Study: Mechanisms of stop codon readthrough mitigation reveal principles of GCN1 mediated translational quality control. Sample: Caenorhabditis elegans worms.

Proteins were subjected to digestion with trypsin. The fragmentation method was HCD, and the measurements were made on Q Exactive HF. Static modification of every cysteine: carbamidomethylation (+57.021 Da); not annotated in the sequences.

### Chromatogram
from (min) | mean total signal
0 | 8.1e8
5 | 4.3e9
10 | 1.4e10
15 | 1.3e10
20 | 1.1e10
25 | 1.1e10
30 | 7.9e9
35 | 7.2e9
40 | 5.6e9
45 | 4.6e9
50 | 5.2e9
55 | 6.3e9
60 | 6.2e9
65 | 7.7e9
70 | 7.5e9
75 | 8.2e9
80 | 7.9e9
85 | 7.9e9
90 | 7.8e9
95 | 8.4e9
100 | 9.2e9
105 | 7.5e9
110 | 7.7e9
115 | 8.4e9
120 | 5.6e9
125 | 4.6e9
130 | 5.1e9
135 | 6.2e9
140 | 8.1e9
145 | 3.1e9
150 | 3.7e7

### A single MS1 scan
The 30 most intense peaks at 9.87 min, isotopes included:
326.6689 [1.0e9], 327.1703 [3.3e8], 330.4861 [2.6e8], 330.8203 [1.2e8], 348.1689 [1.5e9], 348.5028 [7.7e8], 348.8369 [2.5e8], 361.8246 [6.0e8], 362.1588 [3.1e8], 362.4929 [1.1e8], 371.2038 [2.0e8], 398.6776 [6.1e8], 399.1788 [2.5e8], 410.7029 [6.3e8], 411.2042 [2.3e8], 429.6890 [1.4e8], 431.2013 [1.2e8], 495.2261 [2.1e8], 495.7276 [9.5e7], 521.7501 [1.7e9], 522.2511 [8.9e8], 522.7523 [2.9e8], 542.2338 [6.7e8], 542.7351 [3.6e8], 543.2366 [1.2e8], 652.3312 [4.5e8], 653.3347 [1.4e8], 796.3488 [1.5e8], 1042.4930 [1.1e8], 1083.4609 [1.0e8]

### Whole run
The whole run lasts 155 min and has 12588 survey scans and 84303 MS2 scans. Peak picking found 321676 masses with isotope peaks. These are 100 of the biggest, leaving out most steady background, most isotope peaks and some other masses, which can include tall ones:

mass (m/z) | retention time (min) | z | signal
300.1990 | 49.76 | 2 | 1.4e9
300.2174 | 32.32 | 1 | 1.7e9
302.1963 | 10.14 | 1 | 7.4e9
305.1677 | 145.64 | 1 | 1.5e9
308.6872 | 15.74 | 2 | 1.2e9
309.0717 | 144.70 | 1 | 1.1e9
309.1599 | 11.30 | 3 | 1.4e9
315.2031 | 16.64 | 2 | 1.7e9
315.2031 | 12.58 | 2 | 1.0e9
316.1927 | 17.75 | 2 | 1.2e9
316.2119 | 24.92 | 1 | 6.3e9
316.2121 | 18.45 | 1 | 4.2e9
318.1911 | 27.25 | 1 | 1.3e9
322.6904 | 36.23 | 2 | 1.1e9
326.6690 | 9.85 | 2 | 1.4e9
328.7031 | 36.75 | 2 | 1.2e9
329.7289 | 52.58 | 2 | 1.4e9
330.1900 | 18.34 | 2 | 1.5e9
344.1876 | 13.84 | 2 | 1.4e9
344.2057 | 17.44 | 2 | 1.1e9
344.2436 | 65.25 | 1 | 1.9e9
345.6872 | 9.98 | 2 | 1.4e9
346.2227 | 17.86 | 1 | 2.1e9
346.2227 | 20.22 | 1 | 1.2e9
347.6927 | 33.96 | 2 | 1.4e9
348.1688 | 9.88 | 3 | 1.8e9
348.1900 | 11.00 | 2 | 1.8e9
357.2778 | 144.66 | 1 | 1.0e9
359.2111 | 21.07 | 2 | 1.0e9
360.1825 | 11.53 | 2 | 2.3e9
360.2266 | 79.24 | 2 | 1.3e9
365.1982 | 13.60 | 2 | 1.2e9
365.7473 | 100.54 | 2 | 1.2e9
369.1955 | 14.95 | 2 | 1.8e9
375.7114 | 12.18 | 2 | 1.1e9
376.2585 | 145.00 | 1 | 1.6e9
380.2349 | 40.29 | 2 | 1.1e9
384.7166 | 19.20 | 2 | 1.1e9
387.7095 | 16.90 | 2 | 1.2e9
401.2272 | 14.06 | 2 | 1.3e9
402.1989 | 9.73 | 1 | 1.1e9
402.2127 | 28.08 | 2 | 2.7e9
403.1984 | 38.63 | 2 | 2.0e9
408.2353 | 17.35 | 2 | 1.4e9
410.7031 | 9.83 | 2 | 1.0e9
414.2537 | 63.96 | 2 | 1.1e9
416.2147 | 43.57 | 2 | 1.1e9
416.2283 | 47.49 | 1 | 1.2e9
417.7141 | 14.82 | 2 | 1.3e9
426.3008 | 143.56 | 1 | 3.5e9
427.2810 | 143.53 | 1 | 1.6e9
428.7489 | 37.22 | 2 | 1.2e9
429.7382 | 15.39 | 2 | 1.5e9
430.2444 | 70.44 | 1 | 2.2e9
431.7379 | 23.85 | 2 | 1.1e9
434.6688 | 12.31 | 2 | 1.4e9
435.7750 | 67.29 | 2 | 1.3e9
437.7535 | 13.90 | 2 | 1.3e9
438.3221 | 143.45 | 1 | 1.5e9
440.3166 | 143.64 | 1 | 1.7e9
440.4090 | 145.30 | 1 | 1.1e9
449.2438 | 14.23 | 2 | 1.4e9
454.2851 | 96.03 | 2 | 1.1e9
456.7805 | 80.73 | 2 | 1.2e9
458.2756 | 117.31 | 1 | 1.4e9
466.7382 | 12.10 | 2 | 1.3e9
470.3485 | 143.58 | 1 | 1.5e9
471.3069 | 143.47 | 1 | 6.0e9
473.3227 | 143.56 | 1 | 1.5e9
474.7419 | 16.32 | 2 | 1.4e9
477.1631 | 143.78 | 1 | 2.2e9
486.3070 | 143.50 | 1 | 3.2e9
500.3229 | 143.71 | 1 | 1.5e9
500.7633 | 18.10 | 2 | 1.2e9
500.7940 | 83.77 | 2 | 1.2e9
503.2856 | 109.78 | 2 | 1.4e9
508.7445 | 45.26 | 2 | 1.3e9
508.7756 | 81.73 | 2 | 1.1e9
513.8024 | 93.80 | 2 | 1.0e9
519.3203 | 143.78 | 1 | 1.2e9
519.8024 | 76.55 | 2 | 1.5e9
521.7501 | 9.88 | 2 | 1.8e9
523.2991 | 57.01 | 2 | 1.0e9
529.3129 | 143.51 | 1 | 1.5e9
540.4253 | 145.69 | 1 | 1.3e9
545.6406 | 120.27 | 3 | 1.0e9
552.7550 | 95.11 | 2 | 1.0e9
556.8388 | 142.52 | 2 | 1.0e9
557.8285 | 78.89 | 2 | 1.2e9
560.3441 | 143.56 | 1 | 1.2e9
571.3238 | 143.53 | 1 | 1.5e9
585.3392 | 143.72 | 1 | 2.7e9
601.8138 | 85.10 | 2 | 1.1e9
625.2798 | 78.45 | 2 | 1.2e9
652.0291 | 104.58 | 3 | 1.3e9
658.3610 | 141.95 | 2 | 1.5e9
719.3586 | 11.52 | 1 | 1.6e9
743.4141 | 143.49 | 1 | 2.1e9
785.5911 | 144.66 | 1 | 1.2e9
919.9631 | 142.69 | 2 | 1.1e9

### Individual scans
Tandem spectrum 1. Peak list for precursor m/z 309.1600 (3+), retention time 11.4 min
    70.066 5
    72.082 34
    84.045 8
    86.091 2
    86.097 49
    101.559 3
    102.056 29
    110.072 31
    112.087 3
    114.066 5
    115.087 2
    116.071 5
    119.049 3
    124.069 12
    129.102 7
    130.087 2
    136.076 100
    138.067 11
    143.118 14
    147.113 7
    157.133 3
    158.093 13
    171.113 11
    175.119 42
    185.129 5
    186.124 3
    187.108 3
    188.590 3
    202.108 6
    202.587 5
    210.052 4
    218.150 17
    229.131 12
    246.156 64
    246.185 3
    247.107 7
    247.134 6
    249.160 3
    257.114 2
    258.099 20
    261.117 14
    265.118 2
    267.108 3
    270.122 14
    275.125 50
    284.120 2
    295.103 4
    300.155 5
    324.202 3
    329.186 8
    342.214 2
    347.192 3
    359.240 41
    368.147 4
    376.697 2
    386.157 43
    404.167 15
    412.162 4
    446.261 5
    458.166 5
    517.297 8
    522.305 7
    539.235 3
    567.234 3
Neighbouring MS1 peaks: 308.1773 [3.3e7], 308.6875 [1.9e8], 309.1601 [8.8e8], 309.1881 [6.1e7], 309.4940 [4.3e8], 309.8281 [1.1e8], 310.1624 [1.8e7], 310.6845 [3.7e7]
Peak annotations:
175.119: y1 +R
246.156: y2 +A
359.240: y3 +L
522.305: y4 +Y
275.125: b2 +HH
138.067: b2++
404.167: b3 +E
202.587: b3++
567.234: b4 +Y
284.120: b4++
158.093: y1-NH3
229.131: y2-NH3
342.214: y3-NH3
257.114: b2-H2O
386.157: b3-H2O
247.134: a2
539.235: a4
157.133: int(LA-CO)
185.129: int(LA)
267.108: int(HE)
84.045: E-H2O immonium
86.097: L/I immonium
102.056: E immonium
110.072: H immonium
112.087: R-NH3 immonium
136.076: Y immonium
ID: HHEYLAR, probability 99%
Source protein: Small ribosomal subunit protein uS5 (rps-2, P51403)

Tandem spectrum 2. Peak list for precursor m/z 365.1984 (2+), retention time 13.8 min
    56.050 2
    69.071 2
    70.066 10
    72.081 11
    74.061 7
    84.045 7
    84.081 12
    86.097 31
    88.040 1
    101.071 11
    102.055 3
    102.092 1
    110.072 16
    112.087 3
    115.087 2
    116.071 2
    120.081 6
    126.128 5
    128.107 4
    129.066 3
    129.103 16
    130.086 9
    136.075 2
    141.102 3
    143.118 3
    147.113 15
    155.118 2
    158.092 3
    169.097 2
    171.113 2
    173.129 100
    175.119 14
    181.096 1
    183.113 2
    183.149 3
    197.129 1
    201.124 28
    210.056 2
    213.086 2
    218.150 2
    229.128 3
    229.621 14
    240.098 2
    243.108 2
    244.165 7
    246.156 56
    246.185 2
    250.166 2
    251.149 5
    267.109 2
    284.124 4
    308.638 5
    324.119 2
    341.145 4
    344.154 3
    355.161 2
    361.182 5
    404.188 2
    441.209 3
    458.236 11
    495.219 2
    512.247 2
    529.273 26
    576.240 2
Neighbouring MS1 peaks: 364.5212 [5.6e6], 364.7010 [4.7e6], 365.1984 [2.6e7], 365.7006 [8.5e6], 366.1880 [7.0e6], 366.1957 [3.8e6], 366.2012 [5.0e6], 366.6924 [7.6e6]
Peak annotations:
175.119: y1 +R
246.156: y2 +A
361.182: y3 +D
458.236: y4 +P
229.621: y4++
529.273: y5 +A
201.124: b2 +TV
158.092: y1-NH3
229.128: y2-NH3
344.154: y3-NH3
441.209: y4-NH3
512.247: y5-NH3
183.113: b2-H2O
74.061: a1
173.129: a2
244.165: a3
141.102: int(AP-CO)
143.118: int(VA-CO)
169.097: int(AP)
171.113: int(VA)
213.086: int(PD)
284.124: int(APD)
355.161: int(APDA)
70.066: P immonium
72.081: V immonium
88.040: D immonium
112.087: R-NH3 immonium
ID: TVAPDAR, probability 98%
Source protein: Vitellogenin-6 (vit-6, P18948)

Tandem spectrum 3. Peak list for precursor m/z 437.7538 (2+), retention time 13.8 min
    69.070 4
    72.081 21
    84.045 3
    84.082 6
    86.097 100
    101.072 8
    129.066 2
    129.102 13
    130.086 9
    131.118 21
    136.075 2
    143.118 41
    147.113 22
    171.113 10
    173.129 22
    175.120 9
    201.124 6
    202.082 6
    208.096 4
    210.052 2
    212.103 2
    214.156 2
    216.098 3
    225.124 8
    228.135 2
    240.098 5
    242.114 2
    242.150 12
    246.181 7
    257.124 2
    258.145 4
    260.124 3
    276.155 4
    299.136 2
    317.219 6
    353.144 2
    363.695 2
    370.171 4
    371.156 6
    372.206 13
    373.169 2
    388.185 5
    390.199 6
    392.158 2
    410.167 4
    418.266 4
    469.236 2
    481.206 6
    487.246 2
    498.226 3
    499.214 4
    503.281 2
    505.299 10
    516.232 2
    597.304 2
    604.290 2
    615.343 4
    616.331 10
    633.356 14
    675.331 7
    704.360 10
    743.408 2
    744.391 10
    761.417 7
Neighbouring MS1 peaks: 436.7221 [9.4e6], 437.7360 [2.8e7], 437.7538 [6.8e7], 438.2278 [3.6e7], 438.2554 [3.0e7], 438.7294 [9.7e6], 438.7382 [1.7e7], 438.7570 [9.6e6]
Peak annotations:
147.113: y1 +K
246.181: y2 +V
317.219: y3 +A
418.266: y4 +T
505.299: y5 +S
633.356: y6 +Q
761.417: y7 +Q
242.150: b2 +IQ
129.102: y1-H2O
130.086: y1-NH3
201.124: y4-NH3++
615.343: y6-H2O
616.331: y6-NH3
743.408: y7-H2O
744.391: y7-NH3
372.206: y7-H2O++
225.124: b2-NH3
214.156: a2
143.118: int(AV-CO)
171.113: int(AV)
216.098: int(QS)
242.114: int(STA-H2O)
257.124: int(QQ)
260.124: int(STA)
388.185: int(QSTA)
72.081: V immonium
84.045: Q-NH3 immonium
84.082: K-NH3 immonium
86.097: L/I immonium
101.072: Q immonium
ID: IQQSTAVK, probability 99%
Source protein: Large ribosomal subunit protein uL6 (rpl-9, Q95Y90)

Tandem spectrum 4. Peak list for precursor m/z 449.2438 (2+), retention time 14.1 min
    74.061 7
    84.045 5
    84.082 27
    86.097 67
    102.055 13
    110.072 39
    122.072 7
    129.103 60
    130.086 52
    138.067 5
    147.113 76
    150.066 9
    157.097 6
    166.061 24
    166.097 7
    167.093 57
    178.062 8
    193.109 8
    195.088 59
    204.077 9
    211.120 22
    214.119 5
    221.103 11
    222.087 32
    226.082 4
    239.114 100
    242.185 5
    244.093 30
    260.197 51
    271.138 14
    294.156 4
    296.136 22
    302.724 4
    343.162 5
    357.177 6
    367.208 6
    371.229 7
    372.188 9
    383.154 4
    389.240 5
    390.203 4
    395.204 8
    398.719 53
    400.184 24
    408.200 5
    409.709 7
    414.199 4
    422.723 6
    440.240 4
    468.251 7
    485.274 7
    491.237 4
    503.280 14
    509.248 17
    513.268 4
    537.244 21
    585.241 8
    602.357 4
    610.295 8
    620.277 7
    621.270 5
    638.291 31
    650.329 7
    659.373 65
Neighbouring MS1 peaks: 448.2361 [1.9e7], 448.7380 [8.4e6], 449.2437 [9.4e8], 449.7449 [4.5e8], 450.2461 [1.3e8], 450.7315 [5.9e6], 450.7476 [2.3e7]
Peak annotations:
147.113: y1 +K
260.197: y2 +L
389.240: y3 +E
503.280: y4 +N
602.357: y5 +V
659.373: y6 +G
398.719: y7++ +H
239.114: b2 +TH
296.136: b3 +G
395.204: b4 +V
509.248: b5 +N
638.291: b6 +E
129.103: y1-H2O
130.086: y1-NH3
242.185: y2-H2O
371.229: y3-H2O
485.274: y4-H2O
390.203: y7-NH3++
221.103: b2-H2O
491.237: b5-H2O
620.277: b6-H2O
74.061: a1
211.120: a2
367.208: a4
610.295: a6
440.240: parent-H2O++
157.097: int(GV)
167.093: int(HG-CO)
195.088: int(HG)
214.119: int(VN)
226.082: int(NE-H2O)
244.093: int(NE)
271.138: int(GVN)
294.156: int(HGV)
343.162: int(VNE)
357.177: int(NEL)
400.184: int(GVNE)
408.200: int(HGVN)
84.045: E-H2O immonium
84.082: K-NH3 immonium
86.097: L/I immonium
102.055: E immonium
110.072: H immonium
ID: THGVNELK, probability 99%
Source protein: Large ribosomal subunit protein eL15 (rpl-15, P91374)

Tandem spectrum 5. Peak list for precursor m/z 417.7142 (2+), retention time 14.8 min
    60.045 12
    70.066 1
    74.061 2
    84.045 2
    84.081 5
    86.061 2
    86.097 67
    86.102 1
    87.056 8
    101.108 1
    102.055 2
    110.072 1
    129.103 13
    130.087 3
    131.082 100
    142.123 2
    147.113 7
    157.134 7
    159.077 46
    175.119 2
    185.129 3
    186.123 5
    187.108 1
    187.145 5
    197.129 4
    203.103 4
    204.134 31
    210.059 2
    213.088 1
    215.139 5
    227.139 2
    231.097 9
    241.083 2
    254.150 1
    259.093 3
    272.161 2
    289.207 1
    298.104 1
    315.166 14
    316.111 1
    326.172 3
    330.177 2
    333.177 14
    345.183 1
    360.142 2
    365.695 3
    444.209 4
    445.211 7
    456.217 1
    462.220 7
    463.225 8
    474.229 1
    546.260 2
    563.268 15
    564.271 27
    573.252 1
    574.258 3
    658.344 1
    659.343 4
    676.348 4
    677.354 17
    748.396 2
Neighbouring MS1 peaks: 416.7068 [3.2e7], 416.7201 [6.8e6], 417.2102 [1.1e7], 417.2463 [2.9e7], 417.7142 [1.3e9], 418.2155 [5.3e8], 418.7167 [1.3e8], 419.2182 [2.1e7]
Peak annotations:
147.113: y1 +K
204.134: y2 +G
333.177: y3 +E
462.220: y4 +E
563.268: y5 +T
676.348: y6 +L
159.077: b2 +SA
272.161: b3 +L
129.103: y1-H2O
130.087: y1-NH3
186.123: y2-H2O
187.108: y2-NH3
315.166: y3-H2O
444.209: y4-H2O
658.344: y6-H2O
254.150: b3-H2O
60.045: a1
131.082: a2
157.134: int(AL-CO)
185.129: int(AL)
187.145: int(LT-CO)
197.129: int(LT-H2O)
203.103: int(TE-CO)
213.088: int(TE-H2O)
215.139: int(LT)
231.097: int(TE)
241.083: int(EE-H2O)
259.093: int(EE)
360.142: int(TEE)
74.061: T immonium
84.045: E-H2O immonium
84.081: K-NH3 immonium
86.097: L/I immonium
101.108: K immonium
102.055: E immonium
ID: SALTEEGK, probability 99%
Source protein: Large ribosomal subunit protein uL3 (rpl-3, P50880)

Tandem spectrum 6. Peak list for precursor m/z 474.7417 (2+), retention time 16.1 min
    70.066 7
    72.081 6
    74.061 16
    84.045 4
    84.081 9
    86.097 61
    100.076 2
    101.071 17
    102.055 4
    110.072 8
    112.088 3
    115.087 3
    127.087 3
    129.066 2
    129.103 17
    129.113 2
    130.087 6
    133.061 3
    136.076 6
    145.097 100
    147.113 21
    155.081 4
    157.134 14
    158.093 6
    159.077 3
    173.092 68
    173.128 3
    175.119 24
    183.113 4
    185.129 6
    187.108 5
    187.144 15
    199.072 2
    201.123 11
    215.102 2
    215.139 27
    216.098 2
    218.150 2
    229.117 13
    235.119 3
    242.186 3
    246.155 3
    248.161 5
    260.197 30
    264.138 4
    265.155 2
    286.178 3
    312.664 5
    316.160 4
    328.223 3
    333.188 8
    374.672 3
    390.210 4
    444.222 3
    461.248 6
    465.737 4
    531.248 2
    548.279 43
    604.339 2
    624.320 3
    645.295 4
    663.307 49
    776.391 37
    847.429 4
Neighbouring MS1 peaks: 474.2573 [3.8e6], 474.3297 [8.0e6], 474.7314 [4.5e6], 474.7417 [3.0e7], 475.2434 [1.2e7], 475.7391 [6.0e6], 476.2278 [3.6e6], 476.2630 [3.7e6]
Peak annotations:
175.119: y1 +R
246.155: y2 +A
333.188: y3 +S
461.248: y4 +Q
548.279: y5 +S
663.307: y6 +D
776.391: y7 +L
847.429: y8 +A
173.092: b2 +TA
286.178: b3 +L
158.093: y1-NH3
316.160: y3-NH3
444.222: y4-NH3
531.248: y5-NH3
645.295: y6-H2O
155.081: b2-H2O
74.061: a1
145.097: a2
465.737: parent-H2O++
157.134: int(AL-CO)
159.077: int(SA)
185.129: int(AL)
201.123: int(LD-CO)
216.098: int(SQ)
229.117: int(LD)
84.045: Q-NH3 immonium
86.097: L/I immonium
101.071: Q immonium
112.088: R-NH3 immonium
129.113: R immonium
ID: TALDSQSAR, probability 99%
Source protein: Large ribosomal subunit protein eL8 (rpl-7A, Q966C6)

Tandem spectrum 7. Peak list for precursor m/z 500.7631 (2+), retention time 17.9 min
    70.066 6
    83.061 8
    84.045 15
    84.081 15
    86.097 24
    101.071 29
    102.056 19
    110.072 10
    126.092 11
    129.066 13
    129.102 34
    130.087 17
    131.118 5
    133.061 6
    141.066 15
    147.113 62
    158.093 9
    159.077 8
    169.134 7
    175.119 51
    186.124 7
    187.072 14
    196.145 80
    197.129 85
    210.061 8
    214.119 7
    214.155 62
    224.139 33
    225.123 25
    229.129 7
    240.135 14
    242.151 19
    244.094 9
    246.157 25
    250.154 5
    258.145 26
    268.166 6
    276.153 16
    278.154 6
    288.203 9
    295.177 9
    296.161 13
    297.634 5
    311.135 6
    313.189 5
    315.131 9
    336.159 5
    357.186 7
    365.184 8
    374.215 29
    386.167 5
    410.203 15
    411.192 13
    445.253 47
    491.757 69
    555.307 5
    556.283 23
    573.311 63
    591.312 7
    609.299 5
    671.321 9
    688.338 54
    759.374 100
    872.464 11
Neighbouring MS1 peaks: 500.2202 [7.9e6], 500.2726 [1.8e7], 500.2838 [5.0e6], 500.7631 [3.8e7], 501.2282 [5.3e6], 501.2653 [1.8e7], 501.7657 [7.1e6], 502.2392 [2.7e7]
Peak annotations:
175.119: y1 +R
246.157: y2 +A
374.215: y3 +Q
445.253: y4 +A
573.311: y5 +Q
688.338: y6 +D
759.374: y7 +A
872.464: y8 +L
242.151: b2 +QL
313.189: b3 +A
158.093: y1-NH3
229.129: y2-NH3
357.186: y3-NH3
336.159: y6-NH3++
224.139: b2-H2O
225.123: b2-NH3
295.177: b3-H2O
296.161: b3-NH3
410.203: b4-H2O
411.192: b4-NH3
609.299: b6-H2O
101.071: a1
214.155: a2
491.757: parent-H2O++
159.077: int(AD-CO)
187.072: int(AD)
244.094: int(DQ)
315.131: int(ADQ)
386.167: int(ADQA)
84.045: Q-NH3 immonium
86.097: L/I immonium
ID: QLADQAQAR, probability 99%
Source protein: Large ribosomal subunit protein eL19 (rpl-19, O02639)

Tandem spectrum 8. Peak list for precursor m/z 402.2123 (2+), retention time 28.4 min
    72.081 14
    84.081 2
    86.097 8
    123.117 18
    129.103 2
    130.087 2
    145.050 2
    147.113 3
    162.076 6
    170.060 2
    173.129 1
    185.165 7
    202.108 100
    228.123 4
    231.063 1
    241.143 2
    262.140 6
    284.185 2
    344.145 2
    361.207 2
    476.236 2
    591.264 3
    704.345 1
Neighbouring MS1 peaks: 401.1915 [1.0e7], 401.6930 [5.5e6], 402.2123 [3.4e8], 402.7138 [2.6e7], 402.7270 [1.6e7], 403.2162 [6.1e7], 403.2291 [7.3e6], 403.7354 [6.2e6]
Peak annotations:
147.113: y1 +K
262.140: y2 +D
361.207: y3 +V
476.236: y4 +D
591.264: y5 +D
704.345: y6 +L
129.103: y1-H2O
130.087: y1-NH3
185.165: a2
344.145: int(LDD)
72.081: V immonium
84.081: K-NH3 immonium
86.097: L/I immonium
ID: VLDDVDK, probability 99%
Source protein: Receptor expression-enhancing protein (yop-1, Q9N4G8)

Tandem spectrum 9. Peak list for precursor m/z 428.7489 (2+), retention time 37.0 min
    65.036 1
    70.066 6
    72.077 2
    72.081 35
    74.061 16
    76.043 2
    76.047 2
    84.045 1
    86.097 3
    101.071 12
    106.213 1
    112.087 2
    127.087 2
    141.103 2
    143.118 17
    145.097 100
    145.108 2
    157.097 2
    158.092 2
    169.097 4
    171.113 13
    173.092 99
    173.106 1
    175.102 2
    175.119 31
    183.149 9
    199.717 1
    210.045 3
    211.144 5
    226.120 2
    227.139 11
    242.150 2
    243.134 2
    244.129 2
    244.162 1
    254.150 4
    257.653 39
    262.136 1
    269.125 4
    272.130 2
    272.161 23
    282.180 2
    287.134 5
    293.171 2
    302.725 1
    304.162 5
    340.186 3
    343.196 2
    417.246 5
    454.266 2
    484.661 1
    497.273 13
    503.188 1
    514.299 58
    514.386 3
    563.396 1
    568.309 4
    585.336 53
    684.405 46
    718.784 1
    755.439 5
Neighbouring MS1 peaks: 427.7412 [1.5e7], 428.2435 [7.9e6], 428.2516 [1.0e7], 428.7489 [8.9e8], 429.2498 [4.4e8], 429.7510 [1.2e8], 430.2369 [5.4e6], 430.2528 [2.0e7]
Peak annotations:
175.119: y1 +R
304.162: y2 +E
417.246: y3 +I
514.299: y4 +P
257.653: y4++
585.336: y5 +A
293.171: y5++
684.405: y6 +V
755.439: y7 +A
173.092: b2 +TA
272.161: b3 +V
343.196: b4 +A
158.092: y1-NH3
287.134: y2-NH3
497.273: y4-NH3
568.309: y5-NH3
254.150: b3-H2O
74.061: a1
145.097: a2
141.103: int(AP-CO)
143.118: int(AV-CO)
169.097: int(AP)
171.113: int(AV)
183.149: int(PI-CO)
211.144: int(PI)
242.150: int(AVA)
243.134: int(IE)
282.180: int(API)
340.186: int(PIE)
70.066: P immonium
72.081: V immonium
84.045: E-H2O immonium
86.097: L/I immonium
112.087: R-NH3 immonium
ID: TAVAPIER, probability 99%
Source protein: ADP/ATP translocase (ant-1.1, O45865) (or a close relative)

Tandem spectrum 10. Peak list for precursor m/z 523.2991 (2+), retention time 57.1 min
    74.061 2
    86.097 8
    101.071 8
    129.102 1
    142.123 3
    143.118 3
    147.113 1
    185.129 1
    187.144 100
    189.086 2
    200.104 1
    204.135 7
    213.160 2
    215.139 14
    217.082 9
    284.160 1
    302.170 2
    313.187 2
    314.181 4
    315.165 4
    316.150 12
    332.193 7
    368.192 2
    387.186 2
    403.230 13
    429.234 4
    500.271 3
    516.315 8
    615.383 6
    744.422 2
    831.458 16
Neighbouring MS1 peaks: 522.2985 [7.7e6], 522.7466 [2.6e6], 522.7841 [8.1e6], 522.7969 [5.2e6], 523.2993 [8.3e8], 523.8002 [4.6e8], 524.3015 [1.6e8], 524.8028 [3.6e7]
Peak annotations:
147.113: y1 +K
204.135: y2 +G
332.193: y3 +Q
403.230: y4 +A
516.315: y5 +I
615.383: y6 +V
744.422: y7 +E
831.458: y8 +S
215.139: b2 +TI
302.170: b3 +S
129.102: y1-H2O
314.181: y3-H2O
315.165: y3-NH3
284.160: b3-H2O
74.061: a1
187.144: a2
185.129: int(IA)
189.086: int(SE-CO)
200.104: int(AQ)
213.160: int(VI)
217.082: int(SE)
313.187: int(IAQ)
316.150: int(SEV)
429.234: int(ISEV)
86.097: L/I immonium
101.071: Q immonium
ID: TISEVIAQGK, probability 99%
Source protein: Large ribosomal subunit protein P2 (rplp-2.1, O01504)

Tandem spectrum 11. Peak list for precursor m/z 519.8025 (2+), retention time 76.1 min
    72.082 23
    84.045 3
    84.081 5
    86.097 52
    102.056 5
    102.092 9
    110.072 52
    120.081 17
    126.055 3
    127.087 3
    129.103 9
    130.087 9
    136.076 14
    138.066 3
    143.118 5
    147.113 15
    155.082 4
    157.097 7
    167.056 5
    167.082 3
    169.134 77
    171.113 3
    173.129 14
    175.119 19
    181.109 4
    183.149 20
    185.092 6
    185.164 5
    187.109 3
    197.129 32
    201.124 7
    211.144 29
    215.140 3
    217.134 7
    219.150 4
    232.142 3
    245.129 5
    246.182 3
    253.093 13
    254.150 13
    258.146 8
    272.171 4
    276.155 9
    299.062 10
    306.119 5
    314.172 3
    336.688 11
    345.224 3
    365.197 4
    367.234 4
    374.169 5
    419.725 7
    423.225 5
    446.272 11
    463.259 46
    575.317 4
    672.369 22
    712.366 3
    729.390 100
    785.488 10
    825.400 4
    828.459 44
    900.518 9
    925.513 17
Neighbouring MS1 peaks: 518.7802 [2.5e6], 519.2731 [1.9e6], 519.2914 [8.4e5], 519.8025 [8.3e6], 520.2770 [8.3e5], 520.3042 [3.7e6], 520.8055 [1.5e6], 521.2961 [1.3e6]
Peak annotations:
175.119: y1 +R
232.142: y2 +G
345.224: y3 +L
446.272: y4 +T
575.317: y5 +E
672.369: y6 +P
336.688: y6++
729.390: y7 +G
365.197: y7++
828.459: y8 +V
925.513: y9 +P
463.259: y9++
211.144: b2 +IP
367.234: b4 +VG
712.366: y7-NH3
183.149: a2
127.087: int(GP-CO)
129.103: int(VG-CO)
143.118: int(LG-CO)
155.082: int(GP)
157.097: int(VG)
169.134: int(PV-CO)
171.113: int(LG)
197.129: int(PV)
215.140: int(TL)
254.150: int(PVG)
72.082: V immonium
84.045: E-H2O immonium
86.097: L/I immonium
102.056: E immonium
ID: IPVGPETLGR, probability 99%
Source protein: ATP synthase subunit beta, mitochondrial (atp-2, P46561) (or a close relative)

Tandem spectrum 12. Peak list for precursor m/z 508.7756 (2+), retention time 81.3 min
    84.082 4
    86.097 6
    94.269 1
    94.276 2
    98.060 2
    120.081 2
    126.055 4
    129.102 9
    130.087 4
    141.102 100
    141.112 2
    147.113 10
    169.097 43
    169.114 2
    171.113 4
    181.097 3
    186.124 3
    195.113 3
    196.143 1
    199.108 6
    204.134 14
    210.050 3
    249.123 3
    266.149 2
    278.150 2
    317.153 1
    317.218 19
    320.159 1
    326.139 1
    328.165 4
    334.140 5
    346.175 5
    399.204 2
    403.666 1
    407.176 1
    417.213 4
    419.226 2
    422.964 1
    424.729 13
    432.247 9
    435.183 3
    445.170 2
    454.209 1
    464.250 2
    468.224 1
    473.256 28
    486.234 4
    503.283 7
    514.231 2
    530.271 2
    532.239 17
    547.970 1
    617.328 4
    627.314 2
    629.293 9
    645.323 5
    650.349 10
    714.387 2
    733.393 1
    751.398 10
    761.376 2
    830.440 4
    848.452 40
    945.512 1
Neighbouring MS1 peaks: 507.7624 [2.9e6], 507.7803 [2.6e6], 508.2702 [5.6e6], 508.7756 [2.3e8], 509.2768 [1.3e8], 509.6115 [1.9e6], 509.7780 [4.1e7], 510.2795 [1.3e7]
Peak annotations:
147.113: y1 +K
204.134: y2 +G
317.218: y3 +L
432.247: y4 +D
503.283: y5 +A
650.349: y6 +F
751.398: y7 +T
848.452: y8 +P
424.729: y8++
945.512: y9 +P
473.256: y9++
169.097: b2 +AP
266.149: b3 +P
129.102: y1-H2O
130.087: y1-NH3
186.124: y2-H2O
733.393: y7-H2O
830.440: y8-H2O
464.250: y9-H2O++
141.102: a2
171.113: int(LG)
181.097: int(PT-H2O)
195.113: int(PP)
199.108: int(PT)
249.123: int(TF)
320.159: int(TFA)
328.165: int(PTF-H2O)
334.140: int(FAD)
346.175: int(PTF)
417.213: int(PTFA)
532.239: int(PTFAD)
629.293: int(PPTFAD)
645.323: int(PTFADL)
84.082: K-NH3 immonium
86.097: L/I immonium
120.081: F immonium
ID: APPTFADLGK, probability 99%
Source protein: Probable voltage-dependent anion-selective channel (vdac-1, Q21752)

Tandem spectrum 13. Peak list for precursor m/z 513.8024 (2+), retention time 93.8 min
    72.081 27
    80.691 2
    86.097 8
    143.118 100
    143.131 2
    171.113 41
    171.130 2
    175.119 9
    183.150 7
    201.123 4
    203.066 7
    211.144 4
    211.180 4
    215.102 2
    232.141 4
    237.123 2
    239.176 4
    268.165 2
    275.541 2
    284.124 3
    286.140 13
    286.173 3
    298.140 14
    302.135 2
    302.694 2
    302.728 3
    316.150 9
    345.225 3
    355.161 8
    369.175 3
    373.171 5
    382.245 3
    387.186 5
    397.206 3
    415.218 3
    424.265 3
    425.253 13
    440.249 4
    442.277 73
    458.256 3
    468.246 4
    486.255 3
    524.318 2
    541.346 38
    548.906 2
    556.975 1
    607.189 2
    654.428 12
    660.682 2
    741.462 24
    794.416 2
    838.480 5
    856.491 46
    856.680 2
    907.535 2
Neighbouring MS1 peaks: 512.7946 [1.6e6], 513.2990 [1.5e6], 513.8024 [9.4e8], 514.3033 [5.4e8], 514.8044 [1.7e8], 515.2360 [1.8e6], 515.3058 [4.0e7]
Peak annotations:
175.119: y1 +R
232.141: y2 +G
345.225: y3 +I
442.277: y4 +P
541.346: y5 +V
654.428: y6 +L
741.462: y7 +S
856.491: y8 +D
171.113: b2 +AV
286.140: b3 +D
373.171: b4 +S
486.255: b5 +L
424.265: y4-H2O
425.253: y4-NH3
524.318: y5-NH3
838.480: y8-H2O
355.161: b4-H2O
468.246: b5-H2O
143.118: a2
183.150: int(PI-CO)
201.123: int(SL)
203.066: int(DS)
211.144: int(PI)
215.102: int(VD)
268.165: int(PIG)
284.124: int(VDS-H2O)
298.140: int(DSL-H2O)
302.135: int(VDS)
316.150: int(DSL)
415.218: int(VDSL)
72.081: V immonium
86.097: L/I immonium
ID: AVDSLVPIGR, probability 99%
Source protein: ATP synthase subunit alpha, mitochondrial (atp-1, Q9XXK1) (or a close relative)

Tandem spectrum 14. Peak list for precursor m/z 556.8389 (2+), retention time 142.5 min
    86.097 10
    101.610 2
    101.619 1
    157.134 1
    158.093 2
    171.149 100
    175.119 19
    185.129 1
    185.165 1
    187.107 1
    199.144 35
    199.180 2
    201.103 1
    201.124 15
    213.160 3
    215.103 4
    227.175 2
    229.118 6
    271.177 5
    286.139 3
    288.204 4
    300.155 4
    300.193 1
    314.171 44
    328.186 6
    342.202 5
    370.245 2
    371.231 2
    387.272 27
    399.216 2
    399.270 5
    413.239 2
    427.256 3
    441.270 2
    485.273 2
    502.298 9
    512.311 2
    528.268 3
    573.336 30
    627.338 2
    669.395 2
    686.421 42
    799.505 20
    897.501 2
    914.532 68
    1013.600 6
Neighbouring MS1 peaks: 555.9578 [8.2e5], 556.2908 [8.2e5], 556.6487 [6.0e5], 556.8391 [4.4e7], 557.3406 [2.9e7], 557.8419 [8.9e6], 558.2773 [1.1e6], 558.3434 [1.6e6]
Peak annotations:
175.119: y1 +R
288.204: y2 +L
387.272: y3 +V
502.298: y4 +D
573.336: y5 +A
686.421: y6 +L
799.505: y7 +I
914.532: y8 +D
1013.600: y9 +V
199.144: b2 +VV
314.171: b3 +D
427.256: b4 +I
158.093: y1-NH3
271.177: y2-NH3
370.245: y3-NH3
485.273: y4-NH3
669.395: y6-NH3
897.501: y8-NH3
171.149: a2
157.134: int(LA-CO)
185.129: int(LA)
185.165: int(VL-CO)
187.107: int(VD-CO)
199.180: int(IL-CO)
201.124: int(DI-CO)
213.160: int(VL)
215.103: int(VD)
227.175: int(IL)
229.118: int(DI)
286.139: int(ADV)
300.155: int(LAD)
328.186: int(VDI)
342.202: int(DIL)
413.239: int(DILA)
441.270: int(VDIL)
86.097: L/I immonium
ID: VVDILADVLR, probability 99%
Source protein: Cytochrome b-c1 complex subunit 1, mitochondrial (ucr-1, P98080)

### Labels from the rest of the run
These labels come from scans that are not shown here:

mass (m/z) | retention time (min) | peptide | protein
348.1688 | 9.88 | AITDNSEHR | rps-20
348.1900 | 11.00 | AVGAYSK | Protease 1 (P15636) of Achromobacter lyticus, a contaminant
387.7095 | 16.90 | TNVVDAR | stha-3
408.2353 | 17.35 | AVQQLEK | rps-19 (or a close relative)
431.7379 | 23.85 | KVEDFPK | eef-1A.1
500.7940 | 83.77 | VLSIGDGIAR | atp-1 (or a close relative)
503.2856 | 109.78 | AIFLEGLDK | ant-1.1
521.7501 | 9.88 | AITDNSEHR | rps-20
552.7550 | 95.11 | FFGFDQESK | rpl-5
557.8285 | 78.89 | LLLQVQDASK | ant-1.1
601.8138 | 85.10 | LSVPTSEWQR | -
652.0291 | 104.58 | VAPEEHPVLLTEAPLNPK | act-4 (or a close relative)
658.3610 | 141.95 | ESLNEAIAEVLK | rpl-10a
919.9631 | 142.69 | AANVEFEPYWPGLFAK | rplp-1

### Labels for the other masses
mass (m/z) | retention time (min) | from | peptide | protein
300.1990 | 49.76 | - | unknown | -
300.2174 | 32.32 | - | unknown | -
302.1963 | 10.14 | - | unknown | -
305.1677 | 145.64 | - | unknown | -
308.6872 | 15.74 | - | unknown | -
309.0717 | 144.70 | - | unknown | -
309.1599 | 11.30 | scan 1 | HHEYLAR | rps-2
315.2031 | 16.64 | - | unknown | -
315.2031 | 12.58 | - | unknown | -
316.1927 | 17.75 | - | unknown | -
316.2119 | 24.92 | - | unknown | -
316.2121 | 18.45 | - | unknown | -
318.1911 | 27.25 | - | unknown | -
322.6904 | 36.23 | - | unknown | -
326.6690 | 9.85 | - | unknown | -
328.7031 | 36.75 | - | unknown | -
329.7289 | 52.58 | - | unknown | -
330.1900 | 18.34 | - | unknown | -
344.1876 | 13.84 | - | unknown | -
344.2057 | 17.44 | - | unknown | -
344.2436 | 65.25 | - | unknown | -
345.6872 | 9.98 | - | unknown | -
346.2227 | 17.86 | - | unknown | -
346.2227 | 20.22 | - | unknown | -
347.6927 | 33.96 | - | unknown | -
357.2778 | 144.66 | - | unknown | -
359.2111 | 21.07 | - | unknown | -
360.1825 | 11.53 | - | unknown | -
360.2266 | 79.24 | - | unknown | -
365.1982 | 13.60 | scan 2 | TVAPDAR | vit-6
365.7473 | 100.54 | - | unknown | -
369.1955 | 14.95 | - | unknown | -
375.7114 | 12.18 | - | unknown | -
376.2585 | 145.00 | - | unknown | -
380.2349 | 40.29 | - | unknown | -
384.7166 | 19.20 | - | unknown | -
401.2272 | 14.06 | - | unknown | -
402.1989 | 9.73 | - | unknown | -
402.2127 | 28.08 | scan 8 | VLDDVDK | yop-1
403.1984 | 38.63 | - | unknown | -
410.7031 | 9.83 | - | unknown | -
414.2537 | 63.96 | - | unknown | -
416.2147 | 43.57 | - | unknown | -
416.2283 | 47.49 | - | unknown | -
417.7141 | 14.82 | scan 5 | SALTEEGK | rpl-3
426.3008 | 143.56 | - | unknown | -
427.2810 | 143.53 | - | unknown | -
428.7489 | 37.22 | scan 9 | TAVAPIER | ant-1.1 (or a close relative)
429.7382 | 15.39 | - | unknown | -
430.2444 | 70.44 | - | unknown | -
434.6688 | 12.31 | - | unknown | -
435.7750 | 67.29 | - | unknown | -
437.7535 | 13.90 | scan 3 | IQQSTAVK | rpl-9
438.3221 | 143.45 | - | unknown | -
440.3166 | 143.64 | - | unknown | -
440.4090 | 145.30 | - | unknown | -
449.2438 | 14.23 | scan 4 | THGVNELK | rpl-15
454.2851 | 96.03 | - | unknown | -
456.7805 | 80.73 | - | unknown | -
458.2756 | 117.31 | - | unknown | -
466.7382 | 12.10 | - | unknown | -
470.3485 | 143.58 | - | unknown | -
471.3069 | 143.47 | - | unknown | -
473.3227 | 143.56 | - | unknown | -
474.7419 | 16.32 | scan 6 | TALDSQSAR | rpl-7A
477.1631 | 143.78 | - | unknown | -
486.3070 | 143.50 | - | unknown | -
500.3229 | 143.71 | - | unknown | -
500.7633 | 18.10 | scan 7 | QLADQAQAR | rpl-19
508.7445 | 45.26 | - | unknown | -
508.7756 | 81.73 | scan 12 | APPTFADLGK | vdac-1
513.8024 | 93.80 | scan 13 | AVDSLVPIGR | atp-1 (or a close relative)
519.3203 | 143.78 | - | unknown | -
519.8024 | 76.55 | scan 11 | IPVGPETLGR | atp-2 (or a close relative)
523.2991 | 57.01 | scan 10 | TISEVIAQGK | rplp-2.1
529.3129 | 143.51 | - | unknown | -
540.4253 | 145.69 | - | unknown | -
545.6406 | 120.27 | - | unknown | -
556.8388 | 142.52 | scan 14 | VVDILADVLR | ucr-1
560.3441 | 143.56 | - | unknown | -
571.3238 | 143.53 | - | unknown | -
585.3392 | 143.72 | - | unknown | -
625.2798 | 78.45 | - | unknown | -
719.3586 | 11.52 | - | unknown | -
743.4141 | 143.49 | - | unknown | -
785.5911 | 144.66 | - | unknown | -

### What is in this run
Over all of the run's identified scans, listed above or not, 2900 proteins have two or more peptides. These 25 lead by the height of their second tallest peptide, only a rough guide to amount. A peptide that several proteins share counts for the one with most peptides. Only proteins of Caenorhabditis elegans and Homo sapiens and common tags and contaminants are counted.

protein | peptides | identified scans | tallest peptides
ATP synthase subunit alpha, mitochondrial (atp-1, Q9XXK1) | 47 | 194 | 1.3e9 1.2e9 1.0e9
ADP/ATP translocase (ant-1.1, O45865) | 33 | 152 | 1.4e9 1.2e9 1.2e9
Large ribosomal subunit protein uL3 (rpl-3, P50880) | 32 | 126 | 1.3e9 1.0e9 8.4e8
Large ribosomal subunit protein eL19 (rpl-19, O02639) | 15 | 61 | 1.2e9 9.9e8 7.1e8
Large ribosomal subunit protein P1 (rplp-1, P91913) | 15 | 41 | 1.1e9 9.8e8 2.7e8
Small ribosomal subunit protein uS10 (rps-20, Q8WQA8) | 13 | 41 | 1.8e9 9.8e8 4.2e8
Small ribosomal subunit protein eS19 (rps-19, O18650) | 14 | 36 | 1.4e9 9.7e8 7.8e8
Actin-4 (act-4, P10986) (or a close relative) | 53 | 230 | 1.3e9 9.6e8 9.5e8
Trypsin (P00761, Sus scrofa), a common contaminant | 20 | 164 | 2.1e9 9.2e8 7.0e8
Probable voltage-dependent anion-selective channel (vdac-1, Q21752) | 45 | 158 | 1.1e9 9.0e8 8.9e8
Secreted protein (perm-2, O44145) | 6 | 23 | 9.1e8 9.0e8 2.9e8
Large ribosomal subunit protein uL6 (rpl-9, Q95Y90) | 12 | 42 | 1.3e9 8.8e8 1.6e8
Large ribosomal subunit protein uL1 (rpl-10a, Q9N4I4) | 16 | 74 | 1.5e9 8.4e8 5.9e8
Large ribosomal subunit protein uL10 (rplp-0, Q93572) | 29 | 111 | 8.8e8 8.0e8 7.7e8
Protease 1 (P15636, Achromobacter lyticus), a common contaminant | 24 | 94 | 1.8e9 8.0e8 1.8e8
Large ribosomal subunit protein eL34 (rpl-34, A3QMC5) | 6 | 14 | 9.0e8 7.7e8 3.3e8
Small ribosomal subunit protein eS1 (rps-3A, P48154) | 37 | 109 | 1.2e9 7.6e8 7.1e8
Large ribosomal subunit protein uL18 (rpl-5, P49405) | 24 | 82 | 1.0e9 7.6e8 6.6e8
PERMeable eggshell (perm-4, O44144) | 26 | 72 | 9.3e8 7.2e8 6.6e8
Large ribosomal subunit protein eL6 (rpl-6, P47991) | 20 | 50 | 7.7e8 7.2e8 6.6e8
Large ribosomal subunit protein uL4 (rpl-4, O02056) | 31 | 123 | 7.7e8 7.1e8 5.1e8
Small ribosomal subunit protein uS5 (rps-2, P51403) | 24 | 75 | 1.4e9 7.0e8 6.4e8
Vitellogenin-6 (vit-6, P18948) | 136 | 440 | 1.2e9 6.9e8 5.7e8
Small ribosomal subunit protein eS4 (rps-4, Q9N3X2) | 21 | 91 | 8.9e8 6.9e8 5.6e8
Large ribosomal subunit protein uL30 (rpl-7, O01802) | 31 | 118 | 8.9e8 6.8e8 6.5e8